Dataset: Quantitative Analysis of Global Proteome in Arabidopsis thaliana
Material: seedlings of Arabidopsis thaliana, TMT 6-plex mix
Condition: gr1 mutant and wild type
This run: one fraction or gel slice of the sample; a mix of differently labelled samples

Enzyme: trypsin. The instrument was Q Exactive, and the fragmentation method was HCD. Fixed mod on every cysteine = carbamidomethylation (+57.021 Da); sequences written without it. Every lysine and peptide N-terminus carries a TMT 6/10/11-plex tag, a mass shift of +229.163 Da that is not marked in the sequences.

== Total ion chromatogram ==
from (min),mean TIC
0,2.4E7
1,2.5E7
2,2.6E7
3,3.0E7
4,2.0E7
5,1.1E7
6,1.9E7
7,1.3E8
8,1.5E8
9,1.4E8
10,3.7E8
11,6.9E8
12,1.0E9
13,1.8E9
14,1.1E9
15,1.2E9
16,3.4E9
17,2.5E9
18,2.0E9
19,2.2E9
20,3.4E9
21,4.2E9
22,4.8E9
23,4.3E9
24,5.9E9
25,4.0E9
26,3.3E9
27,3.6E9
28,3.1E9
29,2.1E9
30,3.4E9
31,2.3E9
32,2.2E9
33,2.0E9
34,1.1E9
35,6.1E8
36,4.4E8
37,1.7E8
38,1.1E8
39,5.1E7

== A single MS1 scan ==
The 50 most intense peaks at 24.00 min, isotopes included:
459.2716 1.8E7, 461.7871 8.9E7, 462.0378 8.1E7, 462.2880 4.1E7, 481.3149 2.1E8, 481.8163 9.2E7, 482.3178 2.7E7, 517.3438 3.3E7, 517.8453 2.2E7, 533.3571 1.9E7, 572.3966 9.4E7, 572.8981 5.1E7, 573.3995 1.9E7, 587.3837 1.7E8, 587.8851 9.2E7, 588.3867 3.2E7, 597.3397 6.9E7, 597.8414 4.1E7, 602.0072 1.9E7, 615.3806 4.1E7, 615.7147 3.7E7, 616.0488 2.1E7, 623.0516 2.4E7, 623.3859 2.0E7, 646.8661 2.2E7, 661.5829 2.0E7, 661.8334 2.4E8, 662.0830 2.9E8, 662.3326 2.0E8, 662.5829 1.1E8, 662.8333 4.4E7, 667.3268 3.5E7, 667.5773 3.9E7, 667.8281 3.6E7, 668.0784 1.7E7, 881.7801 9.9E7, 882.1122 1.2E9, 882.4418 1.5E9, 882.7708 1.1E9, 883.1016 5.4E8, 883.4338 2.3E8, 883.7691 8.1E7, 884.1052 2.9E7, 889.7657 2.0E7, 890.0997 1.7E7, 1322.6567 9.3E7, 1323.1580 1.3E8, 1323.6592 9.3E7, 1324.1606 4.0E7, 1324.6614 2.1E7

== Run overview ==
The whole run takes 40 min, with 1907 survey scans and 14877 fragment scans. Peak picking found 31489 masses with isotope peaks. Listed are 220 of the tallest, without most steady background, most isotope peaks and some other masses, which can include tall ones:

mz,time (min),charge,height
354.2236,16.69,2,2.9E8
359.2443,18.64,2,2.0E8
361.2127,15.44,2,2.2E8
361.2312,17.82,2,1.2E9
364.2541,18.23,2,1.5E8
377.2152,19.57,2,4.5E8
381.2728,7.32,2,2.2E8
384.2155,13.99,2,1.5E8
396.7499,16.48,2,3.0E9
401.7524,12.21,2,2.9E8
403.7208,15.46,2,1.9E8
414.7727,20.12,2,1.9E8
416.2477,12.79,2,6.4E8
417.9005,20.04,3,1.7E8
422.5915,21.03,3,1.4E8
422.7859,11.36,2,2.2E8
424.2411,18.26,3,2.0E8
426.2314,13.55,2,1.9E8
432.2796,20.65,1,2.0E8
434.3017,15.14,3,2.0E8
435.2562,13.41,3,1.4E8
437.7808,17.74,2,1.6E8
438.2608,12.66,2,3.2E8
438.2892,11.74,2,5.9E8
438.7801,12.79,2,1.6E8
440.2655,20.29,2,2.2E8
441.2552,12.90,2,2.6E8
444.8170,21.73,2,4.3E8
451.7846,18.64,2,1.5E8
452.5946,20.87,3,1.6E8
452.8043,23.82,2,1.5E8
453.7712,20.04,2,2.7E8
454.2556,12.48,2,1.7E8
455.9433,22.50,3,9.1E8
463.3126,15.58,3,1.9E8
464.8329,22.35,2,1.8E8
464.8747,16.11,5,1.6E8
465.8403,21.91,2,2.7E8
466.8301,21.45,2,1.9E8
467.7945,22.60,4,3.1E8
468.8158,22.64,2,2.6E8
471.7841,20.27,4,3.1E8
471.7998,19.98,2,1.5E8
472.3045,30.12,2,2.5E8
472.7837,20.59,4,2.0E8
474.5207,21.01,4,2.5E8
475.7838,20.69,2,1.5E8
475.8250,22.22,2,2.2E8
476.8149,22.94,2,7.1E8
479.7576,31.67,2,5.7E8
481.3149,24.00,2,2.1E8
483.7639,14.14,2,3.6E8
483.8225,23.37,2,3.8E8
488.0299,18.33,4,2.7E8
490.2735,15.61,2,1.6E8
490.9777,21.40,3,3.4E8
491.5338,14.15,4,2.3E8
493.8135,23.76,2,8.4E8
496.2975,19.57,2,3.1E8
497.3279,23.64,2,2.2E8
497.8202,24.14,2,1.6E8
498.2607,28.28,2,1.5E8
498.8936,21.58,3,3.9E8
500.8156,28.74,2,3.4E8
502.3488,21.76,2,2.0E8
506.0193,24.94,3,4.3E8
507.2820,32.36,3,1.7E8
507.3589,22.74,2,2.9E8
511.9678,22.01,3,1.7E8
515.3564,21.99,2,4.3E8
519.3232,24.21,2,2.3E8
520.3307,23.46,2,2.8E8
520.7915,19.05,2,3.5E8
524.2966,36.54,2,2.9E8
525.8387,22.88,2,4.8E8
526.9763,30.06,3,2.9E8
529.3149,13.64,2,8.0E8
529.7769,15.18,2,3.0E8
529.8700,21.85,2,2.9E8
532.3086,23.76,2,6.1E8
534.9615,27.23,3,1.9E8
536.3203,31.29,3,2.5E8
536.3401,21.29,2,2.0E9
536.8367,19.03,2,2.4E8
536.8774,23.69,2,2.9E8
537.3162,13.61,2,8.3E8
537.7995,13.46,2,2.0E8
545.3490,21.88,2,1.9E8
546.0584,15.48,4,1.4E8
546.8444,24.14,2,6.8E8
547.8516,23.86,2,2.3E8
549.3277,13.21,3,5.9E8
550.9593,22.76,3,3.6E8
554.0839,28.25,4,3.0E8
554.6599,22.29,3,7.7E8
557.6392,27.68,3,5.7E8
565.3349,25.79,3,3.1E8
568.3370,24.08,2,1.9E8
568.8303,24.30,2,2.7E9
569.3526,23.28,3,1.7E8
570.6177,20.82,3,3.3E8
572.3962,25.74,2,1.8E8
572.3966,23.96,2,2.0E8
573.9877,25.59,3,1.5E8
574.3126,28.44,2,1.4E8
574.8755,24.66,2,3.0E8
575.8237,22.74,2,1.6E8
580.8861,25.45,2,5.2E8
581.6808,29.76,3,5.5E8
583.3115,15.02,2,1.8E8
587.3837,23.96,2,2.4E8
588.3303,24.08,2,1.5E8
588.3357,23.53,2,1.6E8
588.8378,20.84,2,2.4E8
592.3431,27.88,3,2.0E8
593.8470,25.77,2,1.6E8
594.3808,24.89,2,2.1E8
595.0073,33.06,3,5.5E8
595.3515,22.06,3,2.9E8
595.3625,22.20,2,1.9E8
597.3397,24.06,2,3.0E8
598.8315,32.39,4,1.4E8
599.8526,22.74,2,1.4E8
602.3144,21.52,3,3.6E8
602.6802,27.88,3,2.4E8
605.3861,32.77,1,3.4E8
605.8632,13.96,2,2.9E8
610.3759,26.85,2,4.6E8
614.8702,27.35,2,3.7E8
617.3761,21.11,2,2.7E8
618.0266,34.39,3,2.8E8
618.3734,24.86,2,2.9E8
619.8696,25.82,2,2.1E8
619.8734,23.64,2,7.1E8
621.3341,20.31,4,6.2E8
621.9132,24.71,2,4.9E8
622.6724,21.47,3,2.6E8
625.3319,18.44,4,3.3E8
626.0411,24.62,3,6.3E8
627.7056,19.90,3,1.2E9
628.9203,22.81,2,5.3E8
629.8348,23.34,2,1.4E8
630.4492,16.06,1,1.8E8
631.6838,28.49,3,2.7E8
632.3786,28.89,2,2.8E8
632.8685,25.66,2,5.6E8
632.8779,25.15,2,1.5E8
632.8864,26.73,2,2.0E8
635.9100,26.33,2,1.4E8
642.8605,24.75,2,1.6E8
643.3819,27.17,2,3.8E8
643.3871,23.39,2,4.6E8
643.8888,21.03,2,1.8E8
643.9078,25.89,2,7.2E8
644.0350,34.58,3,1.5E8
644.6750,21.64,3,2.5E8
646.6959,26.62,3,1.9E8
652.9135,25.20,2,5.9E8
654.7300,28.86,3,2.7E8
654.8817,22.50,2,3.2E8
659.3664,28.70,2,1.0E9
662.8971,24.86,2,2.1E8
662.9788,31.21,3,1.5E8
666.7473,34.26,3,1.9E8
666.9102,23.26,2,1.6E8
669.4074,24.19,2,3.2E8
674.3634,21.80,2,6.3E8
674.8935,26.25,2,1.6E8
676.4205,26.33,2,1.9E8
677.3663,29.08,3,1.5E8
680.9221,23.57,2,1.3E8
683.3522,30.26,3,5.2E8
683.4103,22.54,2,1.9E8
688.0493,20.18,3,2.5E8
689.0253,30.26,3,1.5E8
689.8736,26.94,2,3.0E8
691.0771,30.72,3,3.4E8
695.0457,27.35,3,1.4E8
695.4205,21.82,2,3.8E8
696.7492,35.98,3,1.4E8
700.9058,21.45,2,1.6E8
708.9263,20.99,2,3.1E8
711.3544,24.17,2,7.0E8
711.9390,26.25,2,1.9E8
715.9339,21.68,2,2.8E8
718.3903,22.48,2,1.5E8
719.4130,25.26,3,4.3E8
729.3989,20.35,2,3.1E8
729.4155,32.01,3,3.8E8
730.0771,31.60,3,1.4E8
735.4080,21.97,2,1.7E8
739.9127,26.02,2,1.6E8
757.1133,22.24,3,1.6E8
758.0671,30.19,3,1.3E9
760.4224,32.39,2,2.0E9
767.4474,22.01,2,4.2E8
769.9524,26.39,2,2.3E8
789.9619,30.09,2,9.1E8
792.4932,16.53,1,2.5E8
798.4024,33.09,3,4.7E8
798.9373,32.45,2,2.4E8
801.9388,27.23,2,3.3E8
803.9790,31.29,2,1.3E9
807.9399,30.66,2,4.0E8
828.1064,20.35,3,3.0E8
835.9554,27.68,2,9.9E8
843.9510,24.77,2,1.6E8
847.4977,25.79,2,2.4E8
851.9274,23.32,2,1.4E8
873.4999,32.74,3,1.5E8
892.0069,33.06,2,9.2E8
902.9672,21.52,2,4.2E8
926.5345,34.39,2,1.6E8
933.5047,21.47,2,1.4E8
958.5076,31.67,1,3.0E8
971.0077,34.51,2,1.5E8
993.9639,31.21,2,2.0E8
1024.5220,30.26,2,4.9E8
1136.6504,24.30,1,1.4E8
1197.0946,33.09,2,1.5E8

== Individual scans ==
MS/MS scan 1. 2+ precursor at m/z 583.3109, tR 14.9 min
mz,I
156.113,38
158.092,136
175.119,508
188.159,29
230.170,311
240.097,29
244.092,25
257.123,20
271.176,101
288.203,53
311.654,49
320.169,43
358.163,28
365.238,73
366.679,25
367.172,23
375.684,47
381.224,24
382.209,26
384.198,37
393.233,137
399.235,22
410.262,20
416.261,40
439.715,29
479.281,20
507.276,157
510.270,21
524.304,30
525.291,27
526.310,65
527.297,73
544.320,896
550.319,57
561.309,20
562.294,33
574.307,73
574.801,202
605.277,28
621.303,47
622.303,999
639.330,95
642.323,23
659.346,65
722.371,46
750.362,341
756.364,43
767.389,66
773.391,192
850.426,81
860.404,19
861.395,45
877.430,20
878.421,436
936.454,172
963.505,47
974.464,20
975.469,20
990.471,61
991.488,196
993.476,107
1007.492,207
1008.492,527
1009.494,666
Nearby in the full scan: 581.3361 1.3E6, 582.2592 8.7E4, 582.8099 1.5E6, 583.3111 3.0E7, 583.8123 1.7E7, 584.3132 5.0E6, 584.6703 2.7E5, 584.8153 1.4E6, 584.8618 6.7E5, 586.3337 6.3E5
Peak labels:
ion	m/z
y1 +R	175.119
y2 +L	288.203
y3 +Q	416.261
y4 +Q	544.320
y5 +D	659.346
y6 +N	773.391
b1 +Y	393.233
b2 +N	507.276
b3 +D	622.303
b4 +Q	750.362
b5 +Q	878.421
y1-NH3	158.092
y2-NH3	271.176
y3-NH3	399.235
y4-H2O	526.310
y4-NH3	527.297
y5-NH3	642.323
y6-NH3	756.364
b3-NH3	605.277
b5-H2O	860.404
b5-NH3	861.395
a1	365.238
a2	479.281
a4	722.371
a5	850.426
p-H2O++	574.307
p-NH3++	574.801
internal DQ	244.092
internal QQ	257.123
intact tag	230.170
First choice: YNDQQLR 0.99

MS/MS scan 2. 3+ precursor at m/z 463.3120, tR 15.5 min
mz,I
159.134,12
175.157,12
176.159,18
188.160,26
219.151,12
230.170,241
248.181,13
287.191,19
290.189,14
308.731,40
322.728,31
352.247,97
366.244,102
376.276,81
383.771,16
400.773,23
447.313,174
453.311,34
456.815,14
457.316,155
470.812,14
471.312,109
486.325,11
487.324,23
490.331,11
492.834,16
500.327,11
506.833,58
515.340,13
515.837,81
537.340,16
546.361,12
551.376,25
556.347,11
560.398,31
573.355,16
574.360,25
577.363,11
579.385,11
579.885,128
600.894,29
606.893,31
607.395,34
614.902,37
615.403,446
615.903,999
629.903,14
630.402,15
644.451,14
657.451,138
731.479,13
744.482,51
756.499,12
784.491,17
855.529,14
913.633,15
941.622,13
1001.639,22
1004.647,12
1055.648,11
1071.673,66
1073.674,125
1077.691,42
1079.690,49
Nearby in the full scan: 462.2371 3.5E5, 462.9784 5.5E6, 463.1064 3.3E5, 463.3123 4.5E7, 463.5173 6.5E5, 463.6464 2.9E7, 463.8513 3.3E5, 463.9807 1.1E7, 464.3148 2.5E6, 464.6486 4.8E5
Peak labels:
ion	m/z
y1 +K	376.276
y2 +A	447.313
y3 +I	560.398
y4 +P	657.451
y5 +S	744.482
y6++ +K	551.376
b1 +G	287.191
b2 +K	644.451
b2++	322.728
b3 +S	731.479
b3++	366.244
b5 +PI	941.622
b5++	471.312
b6++ +A	506.833
intact tag	230.170
First choice: GKSPIAK 0.99

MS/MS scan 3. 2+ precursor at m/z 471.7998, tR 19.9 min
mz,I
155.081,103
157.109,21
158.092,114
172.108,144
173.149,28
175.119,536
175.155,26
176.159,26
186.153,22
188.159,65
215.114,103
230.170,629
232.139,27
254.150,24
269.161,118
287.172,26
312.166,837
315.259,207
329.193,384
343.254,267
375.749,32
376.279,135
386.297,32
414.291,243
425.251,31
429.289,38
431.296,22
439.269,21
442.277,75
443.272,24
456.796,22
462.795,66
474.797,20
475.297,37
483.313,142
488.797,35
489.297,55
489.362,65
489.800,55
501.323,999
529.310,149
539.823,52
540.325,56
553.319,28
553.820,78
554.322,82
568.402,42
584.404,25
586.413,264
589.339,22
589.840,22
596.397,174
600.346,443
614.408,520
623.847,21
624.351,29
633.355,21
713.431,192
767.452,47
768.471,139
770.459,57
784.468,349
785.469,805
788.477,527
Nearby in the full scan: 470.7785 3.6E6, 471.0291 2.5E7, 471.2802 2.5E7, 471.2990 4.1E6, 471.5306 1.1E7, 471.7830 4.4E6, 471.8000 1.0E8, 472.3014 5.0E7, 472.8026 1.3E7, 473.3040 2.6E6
Peak labels:
ion	m/z
y1 +R	175.119
y2 +G	232.139
y3 +P	329.193
y4 +I	442.277
y5 +S	529.310
y6 +A	600.346
b1 +L	343.254
b2 +A	414.291
b3 +S	501.323
b4 +I	614.408
y1-H2O	157.109
y1-NH3	158.092
y2-NH3	215.114
y3-NH3	312.166
y4-NH3	425.251
b3-H2O	483.313
b4-H2O	596.397
a1	315.259
a2	386.297
a4	586.413
p-H2O++	462.795
internal PG	155.081
intact tag	230.170
First choice: LASIPGR 0.50; alternatively LASLPGR 0.50
The I/L forms fit the peaks equally well.

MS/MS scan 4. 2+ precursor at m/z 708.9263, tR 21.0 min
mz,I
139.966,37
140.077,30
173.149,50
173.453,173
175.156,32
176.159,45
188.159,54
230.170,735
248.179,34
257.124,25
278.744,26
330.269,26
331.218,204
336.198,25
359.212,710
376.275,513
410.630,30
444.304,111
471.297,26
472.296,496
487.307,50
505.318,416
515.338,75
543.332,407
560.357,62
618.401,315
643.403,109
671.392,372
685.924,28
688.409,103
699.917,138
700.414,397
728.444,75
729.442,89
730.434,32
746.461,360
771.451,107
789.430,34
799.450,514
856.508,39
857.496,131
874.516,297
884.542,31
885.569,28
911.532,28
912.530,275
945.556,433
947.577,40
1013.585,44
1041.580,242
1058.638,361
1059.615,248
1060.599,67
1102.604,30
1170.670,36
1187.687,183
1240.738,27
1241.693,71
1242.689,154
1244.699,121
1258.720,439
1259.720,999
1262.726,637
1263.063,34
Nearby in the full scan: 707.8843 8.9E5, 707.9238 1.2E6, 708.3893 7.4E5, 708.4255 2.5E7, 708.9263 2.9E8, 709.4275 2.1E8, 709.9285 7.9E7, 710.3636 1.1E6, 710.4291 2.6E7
Peak labels:
ion	m/z
y1 +K	376.275
y2 +E	505.318
y3 +I	618.401
y4 +Q	746.461
y5 +Q	874.516
y6 +A	945.556
y7 +L	1058.638
b1 +E	359.212
b2 +L	472.296
b3 +A	543.332
b4 +Q	671.392
b5 +Q	799.450
b6 +I	912.530
b7 +E	1041.580
y2-H2O	487.307
y4-H2O	728.444
y5-H2O	856.508
y5-NH3	857.496
a1	331.218
a2	444.304
a3	515.338
a5	771.451
a6	884.542
a7	1013.585
p-H2O++	699.917
p-NH3++	700.414
internal QQ	257.124
intact tag	230.170
First choice: ELAQQIEK 0.99

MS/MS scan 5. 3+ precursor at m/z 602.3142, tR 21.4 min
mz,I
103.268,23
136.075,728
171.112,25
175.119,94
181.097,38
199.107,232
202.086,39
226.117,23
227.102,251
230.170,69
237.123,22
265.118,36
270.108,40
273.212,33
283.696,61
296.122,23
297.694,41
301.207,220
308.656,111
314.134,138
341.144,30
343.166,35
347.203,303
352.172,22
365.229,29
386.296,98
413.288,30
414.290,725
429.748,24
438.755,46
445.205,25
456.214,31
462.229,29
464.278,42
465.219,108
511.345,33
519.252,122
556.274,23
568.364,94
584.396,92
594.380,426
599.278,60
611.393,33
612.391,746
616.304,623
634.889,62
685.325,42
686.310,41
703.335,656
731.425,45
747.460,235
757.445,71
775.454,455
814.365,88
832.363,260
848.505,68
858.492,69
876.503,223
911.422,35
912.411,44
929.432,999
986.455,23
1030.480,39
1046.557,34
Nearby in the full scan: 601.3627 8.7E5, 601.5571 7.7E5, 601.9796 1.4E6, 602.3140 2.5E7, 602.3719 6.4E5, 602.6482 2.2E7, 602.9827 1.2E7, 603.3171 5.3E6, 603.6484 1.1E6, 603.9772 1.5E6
Peak labels:
ion	m/z
y1 +R	175.119
y3 +AT	347.203
y4 +D	462.229
y5 +G	519.252
y6 +P	616.304
y6++	308.656
y7 +S	703.335
y7++	352.172
y9 +PE	929.432
y9++	465.219
y10 +T	1030.480
b1 +A	301.207
b2 +L	414.290
b3 +P	511.345
b4 +T	612.391
b5 +Y	775.454
b6 +T	876.503
y4-NH3	445.205
y6-NH3	599.278
y7-H2O	685.325
y7-NH3	686.310
y7-H2O++	343.166
y8-H2O	814.365
y9-H2O	911.422
y9-NH3	912.411
y9-H2O++	456.214
b4-H2O	594.380
b5-H2O	757.445
b6-H2O	858.492
a1	273.212
a2	386.296
a4	584.396
a5	747.460
a6	848.505
internal PT-CO	171.112
internal PT-H2O	181.097
internal PT	199.107
internal PE	227.102
internal TY-CO	237.123
internal TY	265.118
internal PGD	270.108
internal PES-H2O	296.122
internal PES	314.134
internal PGDA	341.144
Y immonium	136.075
intact tag	230.170
First choice: ALPTYTPESPGDATR 0.99

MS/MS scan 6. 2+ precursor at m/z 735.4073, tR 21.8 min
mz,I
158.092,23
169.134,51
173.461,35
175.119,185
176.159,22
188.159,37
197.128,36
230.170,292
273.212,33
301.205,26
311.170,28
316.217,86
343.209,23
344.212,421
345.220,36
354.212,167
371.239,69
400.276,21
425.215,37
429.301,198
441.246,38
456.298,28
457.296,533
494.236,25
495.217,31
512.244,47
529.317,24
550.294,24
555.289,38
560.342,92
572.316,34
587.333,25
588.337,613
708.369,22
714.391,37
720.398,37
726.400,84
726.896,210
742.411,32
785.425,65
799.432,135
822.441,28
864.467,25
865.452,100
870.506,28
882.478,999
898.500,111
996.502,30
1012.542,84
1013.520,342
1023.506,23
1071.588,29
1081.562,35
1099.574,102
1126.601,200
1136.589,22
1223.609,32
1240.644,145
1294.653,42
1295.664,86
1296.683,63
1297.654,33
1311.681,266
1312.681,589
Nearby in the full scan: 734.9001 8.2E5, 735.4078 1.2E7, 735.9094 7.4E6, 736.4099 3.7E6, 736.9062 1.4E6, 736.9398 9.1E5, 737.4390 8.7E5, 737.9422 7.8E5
Peak labels:
ion	m/z
y1 +R	175.119
y3 +PV	371.239
y5 +NS	572.316
y8 +GGV	785.425
y9 +P	882.478
y10 +M	1013.520
y11 +L	1126.601
b1 +N	344.212
b2 +L	457.296
b3 +M	588.337
b5 +PG	742.411
b6 +G	799.432
b7 +V	898.500
b8 +N	1012.542
b9 +S	1099.574
y1-NH3	158.092
y3-NH3	354.212
y4-NH3	441.246
y5-NH3	555.289
y9-H2O	864.467
y9-NH3	865.452
b9-H2O	1081.562
a1	316.217
a2	429.301
a3	560.342
a7	870.506
p-H2O++	726.400
p-NH3++	726.896
internal PV-CO	169.134
internal PV	197.128
internal PGGV	311.170
internal PGGVN	425.215
internal PGGVNS	512.244
intact tag	230.170
First choice: NLMPGGVNSPVR 0.99

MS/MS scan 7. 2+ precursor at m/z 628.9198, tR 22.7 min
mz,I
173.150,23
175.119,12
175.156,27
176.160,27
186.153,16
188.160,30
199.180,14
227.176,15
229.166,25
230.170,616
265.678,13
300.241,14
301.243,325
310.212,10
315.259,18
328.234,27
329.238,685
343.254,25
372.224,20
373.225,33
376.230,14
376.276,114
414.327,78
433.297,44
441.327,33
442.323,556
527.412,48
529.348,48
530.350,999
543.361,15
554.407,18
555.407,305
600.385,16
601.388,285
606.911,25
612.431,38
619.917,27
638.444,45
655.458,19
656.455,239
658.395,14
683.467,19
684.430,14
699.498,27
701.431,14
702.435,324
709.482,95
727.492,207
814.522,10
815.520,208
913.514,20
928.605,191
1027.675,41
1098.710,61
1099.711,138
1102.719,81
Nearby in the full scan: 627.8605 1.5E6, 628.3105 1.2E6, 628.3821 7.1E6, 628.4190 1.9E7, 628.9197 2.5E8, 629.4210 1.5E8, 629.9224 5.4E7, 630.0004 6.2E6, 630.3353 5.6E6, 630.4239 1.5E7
Peak labels:
ion	m/z
y1 +K	376.276
y2 +G	433.297
y3 +P	530.350
y4 +A	601.388
y5 +T	702.435
y6 +I	815.520
y7 +I	928.605
b1 +V	329.238
b2 +I	442.323
b3 +I	555.407
b4 +T	656.455
b5 +A	727.492
y5-H2O	684.430
b4-H2O	638.444
b5-H2O	709.482
a1	301.243
a2	414.327
a3	527.412
a5	699.498
p-H2O++	619.917
internal II-CO	199.180
internal II	227.176
intact tag	230.170
First choice: VIITAPGK 0.50; alternatively VLITAPGK 0.50
The I/L forms fit the peaks equally well.

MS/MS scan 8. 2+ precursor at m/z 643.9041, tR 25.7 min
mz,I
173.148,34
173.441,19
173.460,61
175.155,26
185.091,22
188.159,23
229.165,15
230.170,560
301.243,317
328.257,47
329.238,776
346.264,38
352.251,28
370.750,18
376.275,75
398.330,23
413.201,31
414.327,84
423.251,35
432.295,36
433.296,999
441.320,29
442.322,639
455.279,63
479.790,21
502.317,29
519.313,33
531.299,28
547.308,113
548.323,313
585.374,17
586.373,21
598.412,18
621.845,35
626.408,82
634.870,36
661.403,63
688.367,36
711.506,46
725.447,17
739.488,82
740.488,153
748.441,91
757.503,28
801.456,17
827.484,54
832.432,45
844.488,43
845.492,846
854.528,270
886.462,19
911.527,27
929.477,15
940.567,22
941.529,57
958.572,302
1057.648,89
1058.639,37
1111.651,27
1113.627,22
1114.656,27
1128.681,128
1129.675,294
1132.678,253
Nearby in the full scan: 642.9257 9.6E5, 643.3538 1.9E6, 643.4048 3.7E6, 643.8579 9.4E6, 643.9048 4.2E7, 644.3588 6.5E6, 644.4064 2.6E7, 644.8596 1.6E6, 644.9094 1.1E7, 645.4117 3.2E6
Peak labels:
ion	m/z
y1 +K	376.275
y2 +G	433.296
y3 +N[Deamidated]	548.323
y4 +L	661.403
y5 +S	748.441
y6 +P	845.492
y6++	423.251
y7 +L	958.572
y7++	479.790
b1 +V	329.238
b2 +L	442.322
b4 +PS	626.408
b5 +L	739.488
b6 +N[Deamidated]	854.528
b7 +G	911.527
y3-NH3	531.299
y6-H2O	827.484
y7-H2O	940.567
a1	301.243
a2	414.327
a4	598.412
internal PS	185.091
internal PSLN[Deamidated]	413.201
intact tag	230.170
First choice: VLPSLN[Deamidated]GK 0.99

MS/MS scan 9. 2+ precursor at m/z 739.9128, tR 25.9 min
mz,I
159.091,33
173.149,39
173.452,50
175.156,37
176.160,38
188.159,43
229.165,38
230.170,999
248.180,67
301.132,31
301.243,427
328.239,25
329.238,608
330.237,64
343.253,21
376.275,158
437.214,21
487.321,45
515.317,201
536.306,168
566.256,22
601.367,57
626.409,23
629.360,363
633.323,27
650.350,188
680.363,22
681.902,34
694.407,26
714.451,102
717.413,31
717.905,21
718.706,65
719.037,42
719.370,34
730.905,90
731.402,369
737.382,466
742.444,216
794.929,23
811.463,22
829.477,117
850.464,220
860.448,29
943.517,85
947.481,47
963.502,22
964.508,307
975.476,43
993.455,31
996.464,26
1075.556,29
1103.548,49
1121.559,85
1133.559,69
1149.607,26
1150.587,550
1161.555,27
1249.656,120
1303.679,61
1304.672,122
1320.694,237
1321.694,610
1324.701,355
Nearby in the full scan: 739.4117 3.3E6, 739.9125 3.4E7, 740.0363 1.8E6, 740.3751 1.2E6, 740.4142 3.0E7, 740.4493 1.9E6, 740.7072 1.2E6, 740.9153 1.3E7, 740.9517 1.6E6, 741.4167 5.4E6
Peak labels:
ion	m/z
y1 +K	376.275
y2 +C	536.306
y3 +N	650.350
y4 +S	737.382
y5 +L	850.464
y6 +N	964.508
y7 +W	1150.587
b1 +V	329.238
b2 +W	515.317
b3 +N	629.360
b4 +L	742.444
b5 +S	829.477
b6 +N	943.517
b7 +C	1103.548
y3-NH3	633.323
y4-H2O	719.370
y6-NH3	947.481
y7-NH3	1133.559
b5-H2O	811.463
a1	301.243
a2	487.321
a3	601.367
a4	714.451
a7	1075.556
p-H2O++	730.905
p-NH3++	731.402
internal WN	301.132
W immonium	159.091
intact tag	230.170
First choice: VWNLSNCK 0.99

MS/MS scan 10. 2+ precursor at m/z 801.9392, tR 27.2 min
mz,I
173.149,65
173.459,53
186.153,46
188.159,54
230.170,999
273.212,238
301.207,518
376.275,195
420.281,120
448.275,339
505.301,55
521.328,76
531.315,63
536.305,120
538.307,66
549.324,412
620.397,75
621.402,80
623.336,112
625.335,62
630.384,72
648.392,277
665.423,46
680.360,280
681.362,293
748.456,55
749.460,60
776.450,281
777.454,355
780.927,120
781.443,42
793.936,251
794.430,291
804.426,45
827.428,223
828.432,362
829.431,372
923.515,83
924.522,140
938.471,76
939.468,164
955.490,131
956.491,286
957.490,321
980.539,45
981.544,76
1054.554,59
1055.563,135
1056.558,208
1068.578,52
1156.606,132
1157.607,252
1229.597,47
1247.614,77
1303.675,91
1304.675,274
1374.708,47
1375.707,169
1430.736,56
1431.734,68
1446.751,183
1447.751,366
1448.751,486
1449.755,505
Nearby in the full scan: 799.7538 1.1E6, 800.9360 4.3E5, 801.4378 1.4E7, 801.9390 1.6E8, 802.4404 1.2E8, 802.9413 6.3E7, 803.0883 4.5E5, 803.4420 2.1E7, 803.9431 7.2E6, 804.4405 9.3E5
Peak labels:
ion	m/z
y1 +K	376.275
y2 +C	536.305
y3 +S	623.336
y4 +G	680.360
y5 +F	827.428
y6 +Q	955.490
y7 +V	1054.554
b1 +A	301.207
b2 +F	448.275
b3 +T	549.324
b4 +V	648.392
b5 +Q	776.450
b6 +F	923.515
b7 +G	980.539
b3-H2O	531.315
b4-H2O	630.384
a1	273.212
a2	420.281
a3	521.328
a4	620.397
a5	748.456
intact tag	230.170
First choice: AFTVQFGSCK 0.99

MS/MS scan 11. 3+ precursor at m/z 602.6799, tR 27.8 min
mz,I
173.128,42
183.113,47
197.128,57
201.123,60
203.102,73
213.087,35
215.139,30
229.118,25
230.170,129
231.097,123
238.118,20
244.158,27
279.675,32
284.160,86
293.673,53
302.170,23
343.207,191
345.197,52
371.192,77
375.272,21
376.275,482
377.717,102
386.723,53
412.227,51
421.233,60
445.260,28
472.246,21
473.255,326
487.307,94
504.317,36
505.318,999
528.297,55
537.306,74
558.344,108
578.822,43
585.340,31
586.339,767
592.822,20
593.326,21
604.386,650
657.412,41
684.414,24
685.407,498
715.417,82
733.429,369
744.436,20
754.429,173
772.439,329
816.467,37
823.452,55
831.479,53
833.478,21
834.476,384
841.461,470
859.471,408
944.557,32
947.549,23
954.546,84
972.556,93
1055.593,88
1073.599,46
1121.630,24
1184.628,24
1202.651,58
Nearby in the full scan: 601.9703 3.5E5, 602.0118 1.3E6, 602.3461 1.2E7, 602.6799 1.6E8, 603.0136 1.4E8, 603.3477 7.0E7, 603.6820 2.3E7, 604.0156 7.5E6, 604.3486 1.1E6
Peak labels:
ion	m/z
y1 +K	376.275
y2 +E	505.318
y3 +V	604.386
y4 +E	733.429
y5 +T	834.476
y8 +SSL	1121.630
b1 +D	345.197
b2 +Q	473.255
b3 +I	586.339
b4 +V	685.407
b5 +S	772.439
b6 +S	859.471
b7 +L	972.556
b8 +T	1073.599
b9 +E	1202.651
y2-H2O	487.307
y2-H2O++	244.158
y4-H2O	715.417
y5-H2O	816.467
b5-H2O	754.429
b6-H2O	841.461
b7-H2O	954.546
b8-H2O	1055.593
b9-H2O	1184.628
a2	445.260
a3	558.344
a4	657.412
a6	831.479
a7	944.557
internal SL-CO	173.128
internal SL-H2O	183.113
internal LT-H2O	197.128
internal SL	201.123
internal TE-CO	203.102
internal TE-H2O	213.087
internal LT	215.139
internal EV	229.118
internal TE	231.097
internal SLT-H2O	284.160
internal SLT	302.170
intact tag	230.170
First choice: DQIVSSLTEVEK 0.99

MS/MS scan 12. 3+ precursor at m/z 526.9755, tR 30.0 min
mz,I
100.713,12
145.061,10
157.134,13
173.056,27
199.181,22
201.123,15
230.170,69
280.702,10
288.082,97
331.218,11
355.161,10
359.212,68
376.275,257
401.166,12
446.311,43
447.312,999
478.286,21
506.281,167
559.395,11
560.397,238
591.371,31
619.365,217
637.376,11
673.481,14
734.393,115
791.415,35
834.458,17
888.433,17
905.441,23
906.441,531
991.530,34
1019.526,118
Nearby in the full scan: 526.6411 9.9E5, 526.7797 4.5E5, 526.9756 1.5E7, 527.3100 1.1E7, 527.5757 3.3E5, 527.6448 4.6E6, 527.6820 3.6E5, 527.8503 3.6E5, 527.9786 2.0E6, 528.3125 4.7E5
Peak labels:
ion	m/z
y1 +K	376.275
y2 +A	447.312
y3 +I	560.397
y3++	280.702
y4 +L	673.481
b1 +E	359.212
b2 +F	506.281
b3 +L	619.365
b4 +N[Deamidated]	734.393
b5 +G	791.415
b6 +D	906.441
b7 +L	1019.526
b6-H2O	888.433
a1	331.218
a2	478.286
a3	591.371
a7	991.530
internal N[Deamidated]G-CO	145.061
internal N[Deamidated]G	173.056
internal N[Deamidated]GD	288.082
internal LN[Deamidated]GD	401.166
intact tag	230.170
First choice: EFLN[Deamidated]GDLIAK 0.99

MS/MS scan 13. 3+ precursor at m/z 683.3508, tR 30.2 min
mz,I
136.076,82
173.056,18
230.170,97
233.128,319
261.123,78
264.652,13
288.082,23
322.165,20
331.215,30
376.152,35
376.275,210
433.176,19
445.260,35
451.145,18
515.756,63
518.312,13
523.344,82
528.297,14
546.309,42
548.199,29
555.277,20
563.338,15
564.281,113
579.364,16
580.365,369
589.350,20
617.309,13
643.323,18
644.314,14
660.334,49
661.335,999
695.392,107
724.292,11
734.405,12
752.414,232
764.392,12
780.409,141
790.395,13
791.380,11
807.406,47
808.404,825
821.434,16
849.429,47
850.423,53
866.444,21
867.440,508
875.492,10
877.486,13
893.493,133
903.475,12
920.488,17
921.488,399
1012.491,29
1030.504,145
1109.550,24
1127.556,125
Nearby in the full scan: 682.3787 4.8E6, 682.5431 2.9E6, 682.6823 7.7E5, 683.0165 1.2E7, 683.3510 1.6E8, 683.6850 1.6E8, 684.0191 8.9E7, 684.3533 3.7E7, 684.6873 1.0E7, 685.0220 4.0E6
Peak labels:
ion	m/z
y1 +K	376.275
y2 +F	523.344
y3 +G	580.365
y4 +D	695.392
y5 +G	752.414
y6 +N[Deamidated]	867.440
y7 +Y	1030.504
y7++	515.756
y8 +P	1127.556
y8++	564.281
b1 +T	331.215
b2 +N	445.260
b3 +T	546.309
b4 +D	661.335
b5 +F	808.404
b6 +L	921.488
y3-NH3	563.338
y5-H2O	734.405
y6-H2O	849.429
y7-H2O	1012.491
y8-H2O	1109.550
y8-H2O++	555.277
b3-H2O	528.297
b4-H2O	643.323
b4-NH3	644.314
b5-H2O	790.395
b5-NH3	791.380
b6-H2O	903.475
a3	518.312
a5	780.409
a6	893.493
internal N[Deamidated]G	173.056
internal PY-CO	233.128
internal PY	261.123
internal N[Deamidated]GD	288.082
internal PYN[Deamidated]	376.152
internal YN[Deamidated]GD	451.145
internal PYN[Deamidated]GD	548.199
Y immonium	136.076
intact tag	230.170
First choice: TNTDFLPYN[Deamidated]GDGFK 0.99

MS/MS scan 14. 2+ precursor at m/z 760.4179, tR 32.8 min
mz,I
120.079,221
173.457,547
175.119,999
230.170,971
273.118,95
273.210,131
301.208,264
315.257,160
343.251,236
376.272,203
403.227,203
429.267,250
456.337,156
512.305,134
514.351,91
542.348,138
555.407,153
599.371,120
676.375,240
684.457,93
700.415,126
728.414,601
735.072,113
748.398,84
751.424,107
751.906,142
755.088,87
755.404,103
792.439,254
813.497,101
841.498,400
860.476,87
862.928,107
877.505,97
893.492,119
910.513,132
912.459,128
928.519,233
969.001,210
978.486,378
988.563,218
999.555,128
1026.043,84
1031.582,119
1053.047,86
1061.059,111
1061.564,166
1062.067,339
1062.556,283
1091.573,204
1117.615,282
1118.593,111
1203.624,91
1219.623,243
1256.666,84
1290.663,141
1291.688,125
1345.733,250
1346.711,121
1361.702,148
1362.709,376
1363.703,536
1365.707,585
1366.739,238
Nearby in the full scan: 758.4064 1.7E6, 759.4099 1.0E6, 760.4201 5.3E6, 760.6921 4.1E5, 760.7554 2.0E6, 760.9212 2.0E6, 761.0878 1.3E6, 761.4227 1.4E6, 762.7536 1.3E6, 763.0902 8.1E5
Peak labels:
ion	m/z
y1 +R	175.119
y3 +LD	403.227
y8	978.486
y9 +L	1091.573
y10 +Q	1219.623
b1 +A	301.208
b2 +Q	429.267
b3 +L	542.348
b4 +G	599.371
b5 +E	728.414
b6 +I	841.498
b7 +F	988.563
b8 +E	1117.615
b10 +LD	1345.733
y2-NH3	273.118
a1	273.210
a3	514.351
a5	700.415
a6	813.497
p-H2O++	751.424
p-NH3++	751.906
F immonium	120.079
intact tag	230.170
First choice: AQLGEIFELDR 0.99

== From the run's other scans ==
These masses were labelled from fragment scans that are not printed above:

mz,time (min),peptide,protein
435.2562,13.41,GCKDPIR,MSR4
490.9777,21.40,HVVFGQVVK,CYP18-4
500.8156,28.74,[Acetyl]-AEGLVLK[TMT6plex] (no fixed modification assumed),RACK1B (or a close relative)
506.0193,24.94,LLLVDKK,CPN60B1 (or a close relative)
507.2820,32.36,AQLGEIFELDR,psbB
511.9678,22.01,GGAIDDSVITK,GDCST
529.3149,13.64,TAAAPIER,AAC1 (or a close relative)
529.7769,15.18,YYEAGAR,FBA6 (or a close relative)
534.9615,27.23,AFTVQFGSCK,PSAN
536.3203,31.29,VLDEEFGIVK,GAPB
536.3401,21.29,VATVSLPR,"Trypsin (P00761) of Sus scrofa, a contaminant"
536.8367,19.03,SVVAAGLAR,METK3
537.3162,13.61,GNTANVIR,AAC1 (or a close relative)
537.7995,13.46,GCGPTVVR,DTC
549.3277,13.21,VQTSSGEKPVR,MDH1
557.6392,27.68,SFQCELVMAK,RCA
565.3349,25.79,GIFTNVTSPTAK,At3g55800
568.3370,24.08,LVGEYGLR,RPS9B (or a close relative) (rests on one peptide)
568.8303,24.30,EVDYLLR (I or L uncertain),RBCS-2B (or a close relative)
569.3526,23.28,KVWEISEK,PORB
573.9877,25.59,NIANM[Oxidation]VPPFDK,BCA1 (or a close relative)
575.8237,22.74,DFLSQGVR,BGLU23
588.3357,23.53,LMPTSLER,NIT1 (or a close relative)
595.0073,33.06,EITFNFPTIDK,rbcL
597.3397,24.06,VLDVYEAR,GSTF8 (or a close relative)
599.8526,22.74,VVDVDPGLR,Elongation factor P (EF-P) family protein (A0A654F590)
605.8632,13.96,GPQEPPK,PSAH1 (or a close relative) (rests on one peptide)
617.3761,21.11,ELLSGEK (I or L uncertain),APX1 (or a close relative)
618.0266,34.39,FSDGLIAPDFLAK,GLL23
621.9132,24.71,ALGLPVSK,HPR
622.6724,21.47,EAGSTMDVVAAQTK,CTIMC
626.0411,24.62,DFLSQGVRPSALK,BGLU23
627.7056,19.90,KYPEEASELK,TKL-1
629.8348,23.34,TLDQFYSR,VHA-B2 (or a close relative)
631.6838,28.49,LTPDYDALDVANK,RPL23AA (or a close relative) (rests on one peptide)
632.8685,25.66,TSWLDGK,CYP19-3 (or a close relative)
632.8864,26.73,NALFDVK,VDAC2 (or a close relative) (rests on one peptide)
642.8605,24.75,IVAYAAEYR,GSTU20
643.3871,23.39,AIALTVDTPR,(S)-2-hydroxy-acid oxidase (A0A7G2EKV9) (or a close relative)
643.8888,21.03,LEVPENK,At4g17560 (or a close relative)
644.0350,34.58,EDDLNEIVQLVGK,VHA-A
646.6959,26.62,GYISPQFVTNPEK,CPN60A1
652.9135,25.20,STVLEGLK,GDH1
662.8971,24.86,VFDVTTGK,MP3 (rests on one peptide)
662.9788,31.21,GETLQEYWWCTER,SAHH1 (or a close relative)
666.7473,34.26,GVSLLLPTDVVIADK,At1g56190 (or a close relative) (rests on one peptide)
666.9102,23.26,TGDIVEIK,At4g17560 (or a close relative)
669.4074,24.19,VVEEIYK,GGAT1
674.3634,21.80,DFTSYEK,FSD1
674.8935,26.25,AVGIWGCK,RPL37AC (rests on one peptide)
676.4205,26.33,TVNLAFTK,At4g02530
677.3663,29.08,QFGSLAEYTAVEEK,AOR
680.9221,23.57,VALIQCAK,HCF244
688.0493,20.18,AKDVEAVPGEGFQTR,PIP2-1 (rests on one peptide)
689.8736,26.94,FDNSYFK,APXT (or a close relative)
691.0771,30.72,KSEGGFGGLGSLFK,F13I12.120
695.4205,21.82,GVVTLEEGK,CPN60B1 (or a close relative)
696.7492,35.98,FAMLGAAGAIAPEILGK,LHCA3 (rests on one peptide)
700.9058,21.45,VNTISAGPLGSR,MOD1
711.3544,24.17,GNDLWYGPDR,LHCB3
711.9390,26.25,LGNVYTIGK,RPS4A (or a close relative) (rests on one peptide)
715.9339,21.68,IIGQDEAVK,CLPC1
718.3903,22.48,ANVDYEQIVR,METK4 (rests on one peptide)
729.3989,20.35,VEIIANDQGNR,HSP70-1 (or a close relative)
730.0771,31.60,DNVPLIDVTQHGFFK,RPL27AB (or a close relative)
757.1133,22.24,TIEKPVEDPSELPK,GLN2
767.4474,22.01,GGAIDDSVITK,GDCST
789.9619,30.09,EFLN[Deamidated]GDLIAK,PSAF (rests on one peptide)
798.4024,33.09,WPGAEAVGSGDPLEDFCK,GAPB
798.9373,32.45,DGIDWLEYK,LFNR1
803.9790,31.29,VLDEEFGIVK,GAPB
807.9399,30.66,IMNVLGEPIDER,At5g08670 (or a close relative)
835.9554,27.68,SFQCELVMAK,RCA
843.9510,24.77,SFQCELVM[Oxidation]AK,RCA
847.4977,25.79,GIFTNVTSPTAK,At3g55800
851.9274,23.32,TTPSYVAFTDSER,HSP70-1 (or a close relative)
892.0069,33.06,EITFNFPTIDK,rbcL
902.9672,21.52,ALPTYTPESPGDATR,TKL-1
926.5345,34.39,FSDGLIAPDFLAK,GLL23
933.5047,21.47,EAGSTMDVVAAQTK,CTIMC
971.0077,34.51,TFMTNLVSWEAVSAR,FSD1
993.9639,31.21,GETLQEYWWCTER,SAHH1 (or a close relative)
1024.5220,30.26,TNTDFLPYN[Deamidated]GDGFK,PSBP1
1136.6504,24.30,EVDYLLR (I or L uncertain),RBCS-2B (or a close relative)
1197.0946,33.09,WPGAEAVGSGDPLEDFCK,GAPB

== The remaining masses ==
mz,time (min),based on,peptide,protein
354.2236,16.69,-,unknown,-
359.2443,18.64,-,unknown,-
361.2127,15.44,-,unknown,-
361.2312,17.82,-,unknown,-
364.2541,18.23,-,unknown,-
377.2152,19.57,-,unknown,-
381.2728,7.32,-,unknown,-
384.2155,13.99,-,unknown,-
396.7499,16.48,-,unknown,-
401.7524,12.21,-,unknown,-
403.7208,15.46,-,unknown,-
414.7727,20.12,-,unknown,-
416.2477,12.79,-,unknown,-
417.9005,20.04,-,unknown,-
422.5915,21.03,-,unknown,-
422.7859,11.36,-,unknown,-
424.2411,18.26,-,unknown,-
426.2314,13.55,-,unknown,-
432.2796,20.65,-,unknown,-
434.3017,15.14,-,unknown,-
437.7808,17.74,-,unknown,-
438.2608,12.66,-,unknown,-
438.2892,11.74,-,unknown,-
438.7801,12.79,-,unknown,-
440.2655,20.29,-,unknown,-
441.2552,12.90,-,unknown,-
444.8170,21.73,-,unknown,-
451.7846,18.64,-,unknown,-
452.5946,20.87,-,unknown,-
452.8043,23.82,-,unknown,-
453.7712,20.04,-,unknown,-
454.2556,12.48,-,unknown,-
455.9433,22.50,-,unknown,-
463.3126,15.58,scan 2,GKSPIAK,CSP41B
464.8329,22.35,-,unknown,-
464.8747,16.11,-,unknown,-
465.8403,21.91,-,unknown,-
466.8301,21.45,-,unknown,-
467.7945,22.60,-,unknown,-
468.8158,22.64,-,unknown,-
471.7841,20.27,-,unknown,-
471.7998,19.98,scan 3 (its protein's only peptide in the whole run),LASIPGR (I or L uncertain),DEG3 (rests on one peptide)
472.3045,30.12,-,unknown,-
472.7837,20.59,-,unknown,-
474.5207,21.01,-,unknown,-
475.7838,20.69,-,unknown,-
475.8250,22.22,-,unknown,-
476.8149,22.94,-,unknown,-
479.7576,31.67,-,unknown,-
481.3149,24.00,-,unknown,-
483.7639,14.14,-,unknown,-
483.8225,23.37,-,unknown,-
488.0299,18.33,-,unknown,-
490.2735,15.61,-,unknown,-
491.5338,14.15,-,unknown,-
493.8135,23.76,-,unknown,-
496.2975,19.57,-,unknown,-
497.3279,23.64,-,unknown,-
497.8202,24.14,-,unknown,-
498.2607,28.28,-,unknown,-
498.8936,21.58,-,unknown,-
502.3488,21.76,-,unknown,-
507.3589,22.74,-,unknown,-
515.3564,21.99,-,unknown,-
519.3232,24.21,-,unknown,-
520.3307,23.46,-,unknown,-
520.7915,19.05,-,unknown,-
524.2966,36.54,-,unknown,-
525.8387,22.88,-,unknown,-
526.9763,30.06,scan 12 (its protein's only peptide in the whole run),EFLN[Deamidated]GDLIAK,PSAF (rests on one peptide)
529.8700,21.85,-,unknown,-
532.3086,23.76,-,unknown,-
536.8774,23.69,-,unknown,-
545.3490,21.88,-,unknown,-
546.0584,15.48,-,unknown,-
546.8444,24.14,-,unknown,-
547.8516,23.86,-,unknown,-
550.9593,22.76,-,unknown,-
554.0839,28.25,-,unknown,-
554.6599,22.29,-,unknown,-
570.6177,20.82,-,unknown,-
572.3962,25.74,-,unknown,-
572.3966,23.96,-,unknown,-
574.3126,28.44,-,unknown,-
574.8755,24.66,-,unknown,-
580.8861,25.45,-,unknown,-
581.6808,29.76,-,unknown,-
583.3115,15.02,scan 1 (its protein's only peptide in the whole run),YNDQQLR,RPL1 (rests on one peptide)
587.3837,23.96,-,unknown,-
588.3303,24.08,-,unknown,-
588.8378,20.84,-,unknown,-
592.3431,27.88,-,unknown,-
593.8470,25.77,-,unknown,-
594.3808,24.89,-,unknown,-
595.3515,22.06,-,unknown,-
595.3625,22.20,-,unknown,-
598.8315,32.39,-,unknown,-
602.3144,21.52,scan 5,ALPTYTPESPGDATR,TKL-1
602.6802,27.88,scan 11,DQIVSSLTEVEK,CAS
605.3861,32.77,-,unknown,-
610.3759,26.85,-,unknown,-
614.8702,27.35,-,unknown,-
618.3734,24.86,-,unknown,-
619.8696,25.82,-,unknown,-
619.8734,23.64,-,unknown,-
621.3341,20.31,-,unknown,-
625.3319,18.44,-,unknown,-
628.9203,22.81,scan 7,VIITAPGK (I or L uncertain),GAPA1 (or a close relative)
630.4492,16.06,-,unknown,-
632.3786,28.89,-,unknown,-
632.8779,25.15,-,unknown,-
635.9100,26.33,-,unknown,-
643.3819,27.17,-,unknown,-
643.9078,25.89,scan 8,VLPSLN[Deamidated]GK,GAPC2
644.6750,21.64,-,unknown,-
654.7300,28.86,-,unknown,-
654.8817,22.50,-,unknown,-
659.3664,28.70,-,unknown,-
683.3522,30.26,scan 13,TNTDFLPYN[Deamidated]GDGFK,PSBP1
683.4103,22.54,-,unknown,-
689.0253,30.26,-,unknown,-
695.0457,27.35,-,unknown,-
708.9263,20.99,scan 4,ELAQQIEK,EIF4A1 (or a close relative)
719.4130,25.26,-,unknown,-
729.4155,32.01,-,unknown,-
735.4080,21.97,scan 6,NLMPGGVNSPVR,GSA2 (or a close relative)
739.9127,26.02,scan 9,VWNLSNCK,RACK1A
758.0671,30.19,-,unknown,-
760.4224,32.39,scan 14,AQLGEIFELDR,psbB
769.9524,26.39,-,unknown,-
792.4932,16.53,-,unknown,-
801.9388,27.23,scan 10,AFTVQFGSCK,PSAN
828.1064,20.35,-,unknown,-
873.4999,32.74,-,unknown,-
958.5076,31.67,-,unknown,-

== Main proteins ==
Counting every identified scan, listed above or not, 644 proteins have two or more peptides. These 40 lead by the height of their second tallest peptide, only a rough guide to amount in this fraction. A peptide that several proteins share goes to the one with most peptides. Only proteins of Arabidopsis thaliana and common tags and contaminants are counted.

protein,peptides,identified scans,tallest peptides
"Ribulose bisphosphate carboxylase large chain (rbcL, O03042)",27,53,1.2E9 9.2E8 9.3E7
"ADP,ATP carrier protein 1, mitochondrial (AAC1, P31167) (or a close relative)",2,6,8.3E8 8.0E8
"Glyceraldehyde-3-phosphate dehydrogenase GAPB, chloroplastic (GAPB, P25857)",11,29,1.3E9 4.7E8 1.4E7
"Transketolase-1, chloroplastic (TKL-1, Q8RWV0)",7,16,1.2E9 4.2E8 3.0E7
"Chaperonin 60 subunit beta 1, chloroplastic (CPN60B1, P21240)",3,8,4.3E8 3.8E8 8.9E6
"Heat shock 70 kDa protein 1 (HSP70-1, P22953)",9,19,3.1E8 1.6E8 1.4E8
"Beta-glucosidase 23 (BGLU23, Q9SR37)",3,6,6.3E8 1.6E8 1.6E6
"Large ribosomal subunit protein bL19cz (At4g17560, Q8W463) (or a close relative)",2,4,1.8E8 1.6E8
"Superoxide dismutase [Fe] 1, chloroplastic (FSD1, P21276)",2,12,6.3E8 1.5E8
"Glutamate-1-semialdehyde 2,1-aminomutase 2, chloroplastic (GSA2, Q42522)",3,15,1.7E8 1.4E8 8.0E7
"Glutathione S-transferase F8, chloroplastic (GSTF8, Q96266)",3,6,3.0E8 1.3E8 1.5E7
"Fructose-bisphosphate aldolase 6, cytosolic (FBA6, Q9SJQ9) (or a close relative)",2,5,3.0E8 1.3E8
"Glutamate--glyoxylate aminotransferase 1 (GGAT1, Q9LR30)",5,12,3.2E8 1.2E8 9.6E6
"Protein HIGH CHLOROPHYLL FLUORESCENCE PHENOTYPE 244, chloroplastic (HCF244, O65502)",5,9,1.3E8 1.2E8 8.4E7
"Beta carbonic anhydrase 1, chloroplastic (BCA1, P27140)",10,28,1.5E8 1.1E8 1.3E7
"ATP synthase subunit alpha, chloroplastic (atpA, P56757)",4,6,1.2E8 1.1E8 3.4E6
"V-type proton ATPase catalytic subunit A (VHA-A, O23654)",4,13,1.5E8 9.8E7 1.5E7
"Probable plastid-lipid-associated protein 8, chloroplastic (PAP8, Q941D3)",3,4,1.2E8 9.6E7 7.0E7
"Ribulose bisphosphate carboxylase small subunit 2B, chloroplastic (RBCS-2B, P10797) (or a close relative)",8,16,2.7E9 9.4E7 9.0E6
"Adenosylhomocysteinase 1 (SAHH1, O23255) (or a close relative)",3,10,2.0E8 9.2E7 2.8E7
"Assimilatory sulfite reductase (ferredoxin), chloroplastic (SIR, Q9LZ66)",2,5,1.0E8 7.7E7
"Nitrilase 1 (NIT1, P32961) (or a close relative)",2,5,1.6E8 6.8E7
"Phospholipase D alpha 1 (PLDALPHA1, Q38882)",3,3,1.1E8 6.0E7 3.0E6
"Glycerate dehydrogenase HPR, peroxisomal (HPR, Q9C9W5)",6,12,4.9E8 5.7E7 4.7E7
"Fructose-bisphosphate aldolase 2, chloroplastic (FBA2, Q944G9)",6,16,1.3E8 5.2E7 2.5E7
"Fructose-bisphosphate aldolase 5, cytosolic (FBA5, O65581)",4,7,6.5E7 5.2E7 3.3E7
Similarity to ribosomal protein 30S subunit (Q9FLV3),2,4,8.0E7 5.1E7
"Aminomethyltransferase, mitochondrial (GDCST, O65396)",3,10,4.2E8 5.0E7 2.5E6
"Ras-related protein RABA1d (RABA1D, Q9SN35) (or a close relative)",2,4,6.5E7 4.8E7
"Small ribosomal subunit protein RACK1y (RACK1B, Q9C4Z6) (or a close relative)",4,4,3.4E8 4.7E7 3.4E7
"Photosystem II CP47 reaction center protein (psbB, P56777)",5,11,2.0E9 4.6E7 1.6E7
"Pyruvate dehydrogenase E1 component subunit beta-1, mitochondrial (PDH2, Q38799)",4,6,1.1E8 4.5E7 1.0E7
"Methylenetetrahydrofolate reductase (NADH) 1 (MTHFR1, Q9SE60)",4,12,1.1E8 4.4E7 3.3E7
"Geranylgeranyl diphosphate reductase, chloroplastic (CHLP, Q9CA67)",3,5,5.5E7 4.4E7 2.4E6
"Chaperone protein ClpC1, chloroplastic (CLPC1, Q9FI56)",5,12,2.8E8 4.3E7 4.2E7
"Sedoheptulose-1,7-bisphosphatase, chloroplastic (At3g55800, P46283)",5,15,3.1E8 4.2E7 3.2E7
"NADPH-dependent alkenal/one oxidoreductase, chloroplastic (AOR, Q9ZUC1)",2,7,1.5E8 4.1E7
"L-ascorbate peroxidase T, chloroplastic (APXT, Q42593)",4,11,3.0E8 4.0E7 1.5E7
"Peptidyl-prolyl cis-trans isomerase FKBP62 (FKBP62, Q38931)",2,4,4.9E7 4.0E7
"V-type proton ATPase subunit B2 (VHA-B2, Q9SZN1)",3,4,1.4E8 3.9E7 3.9E6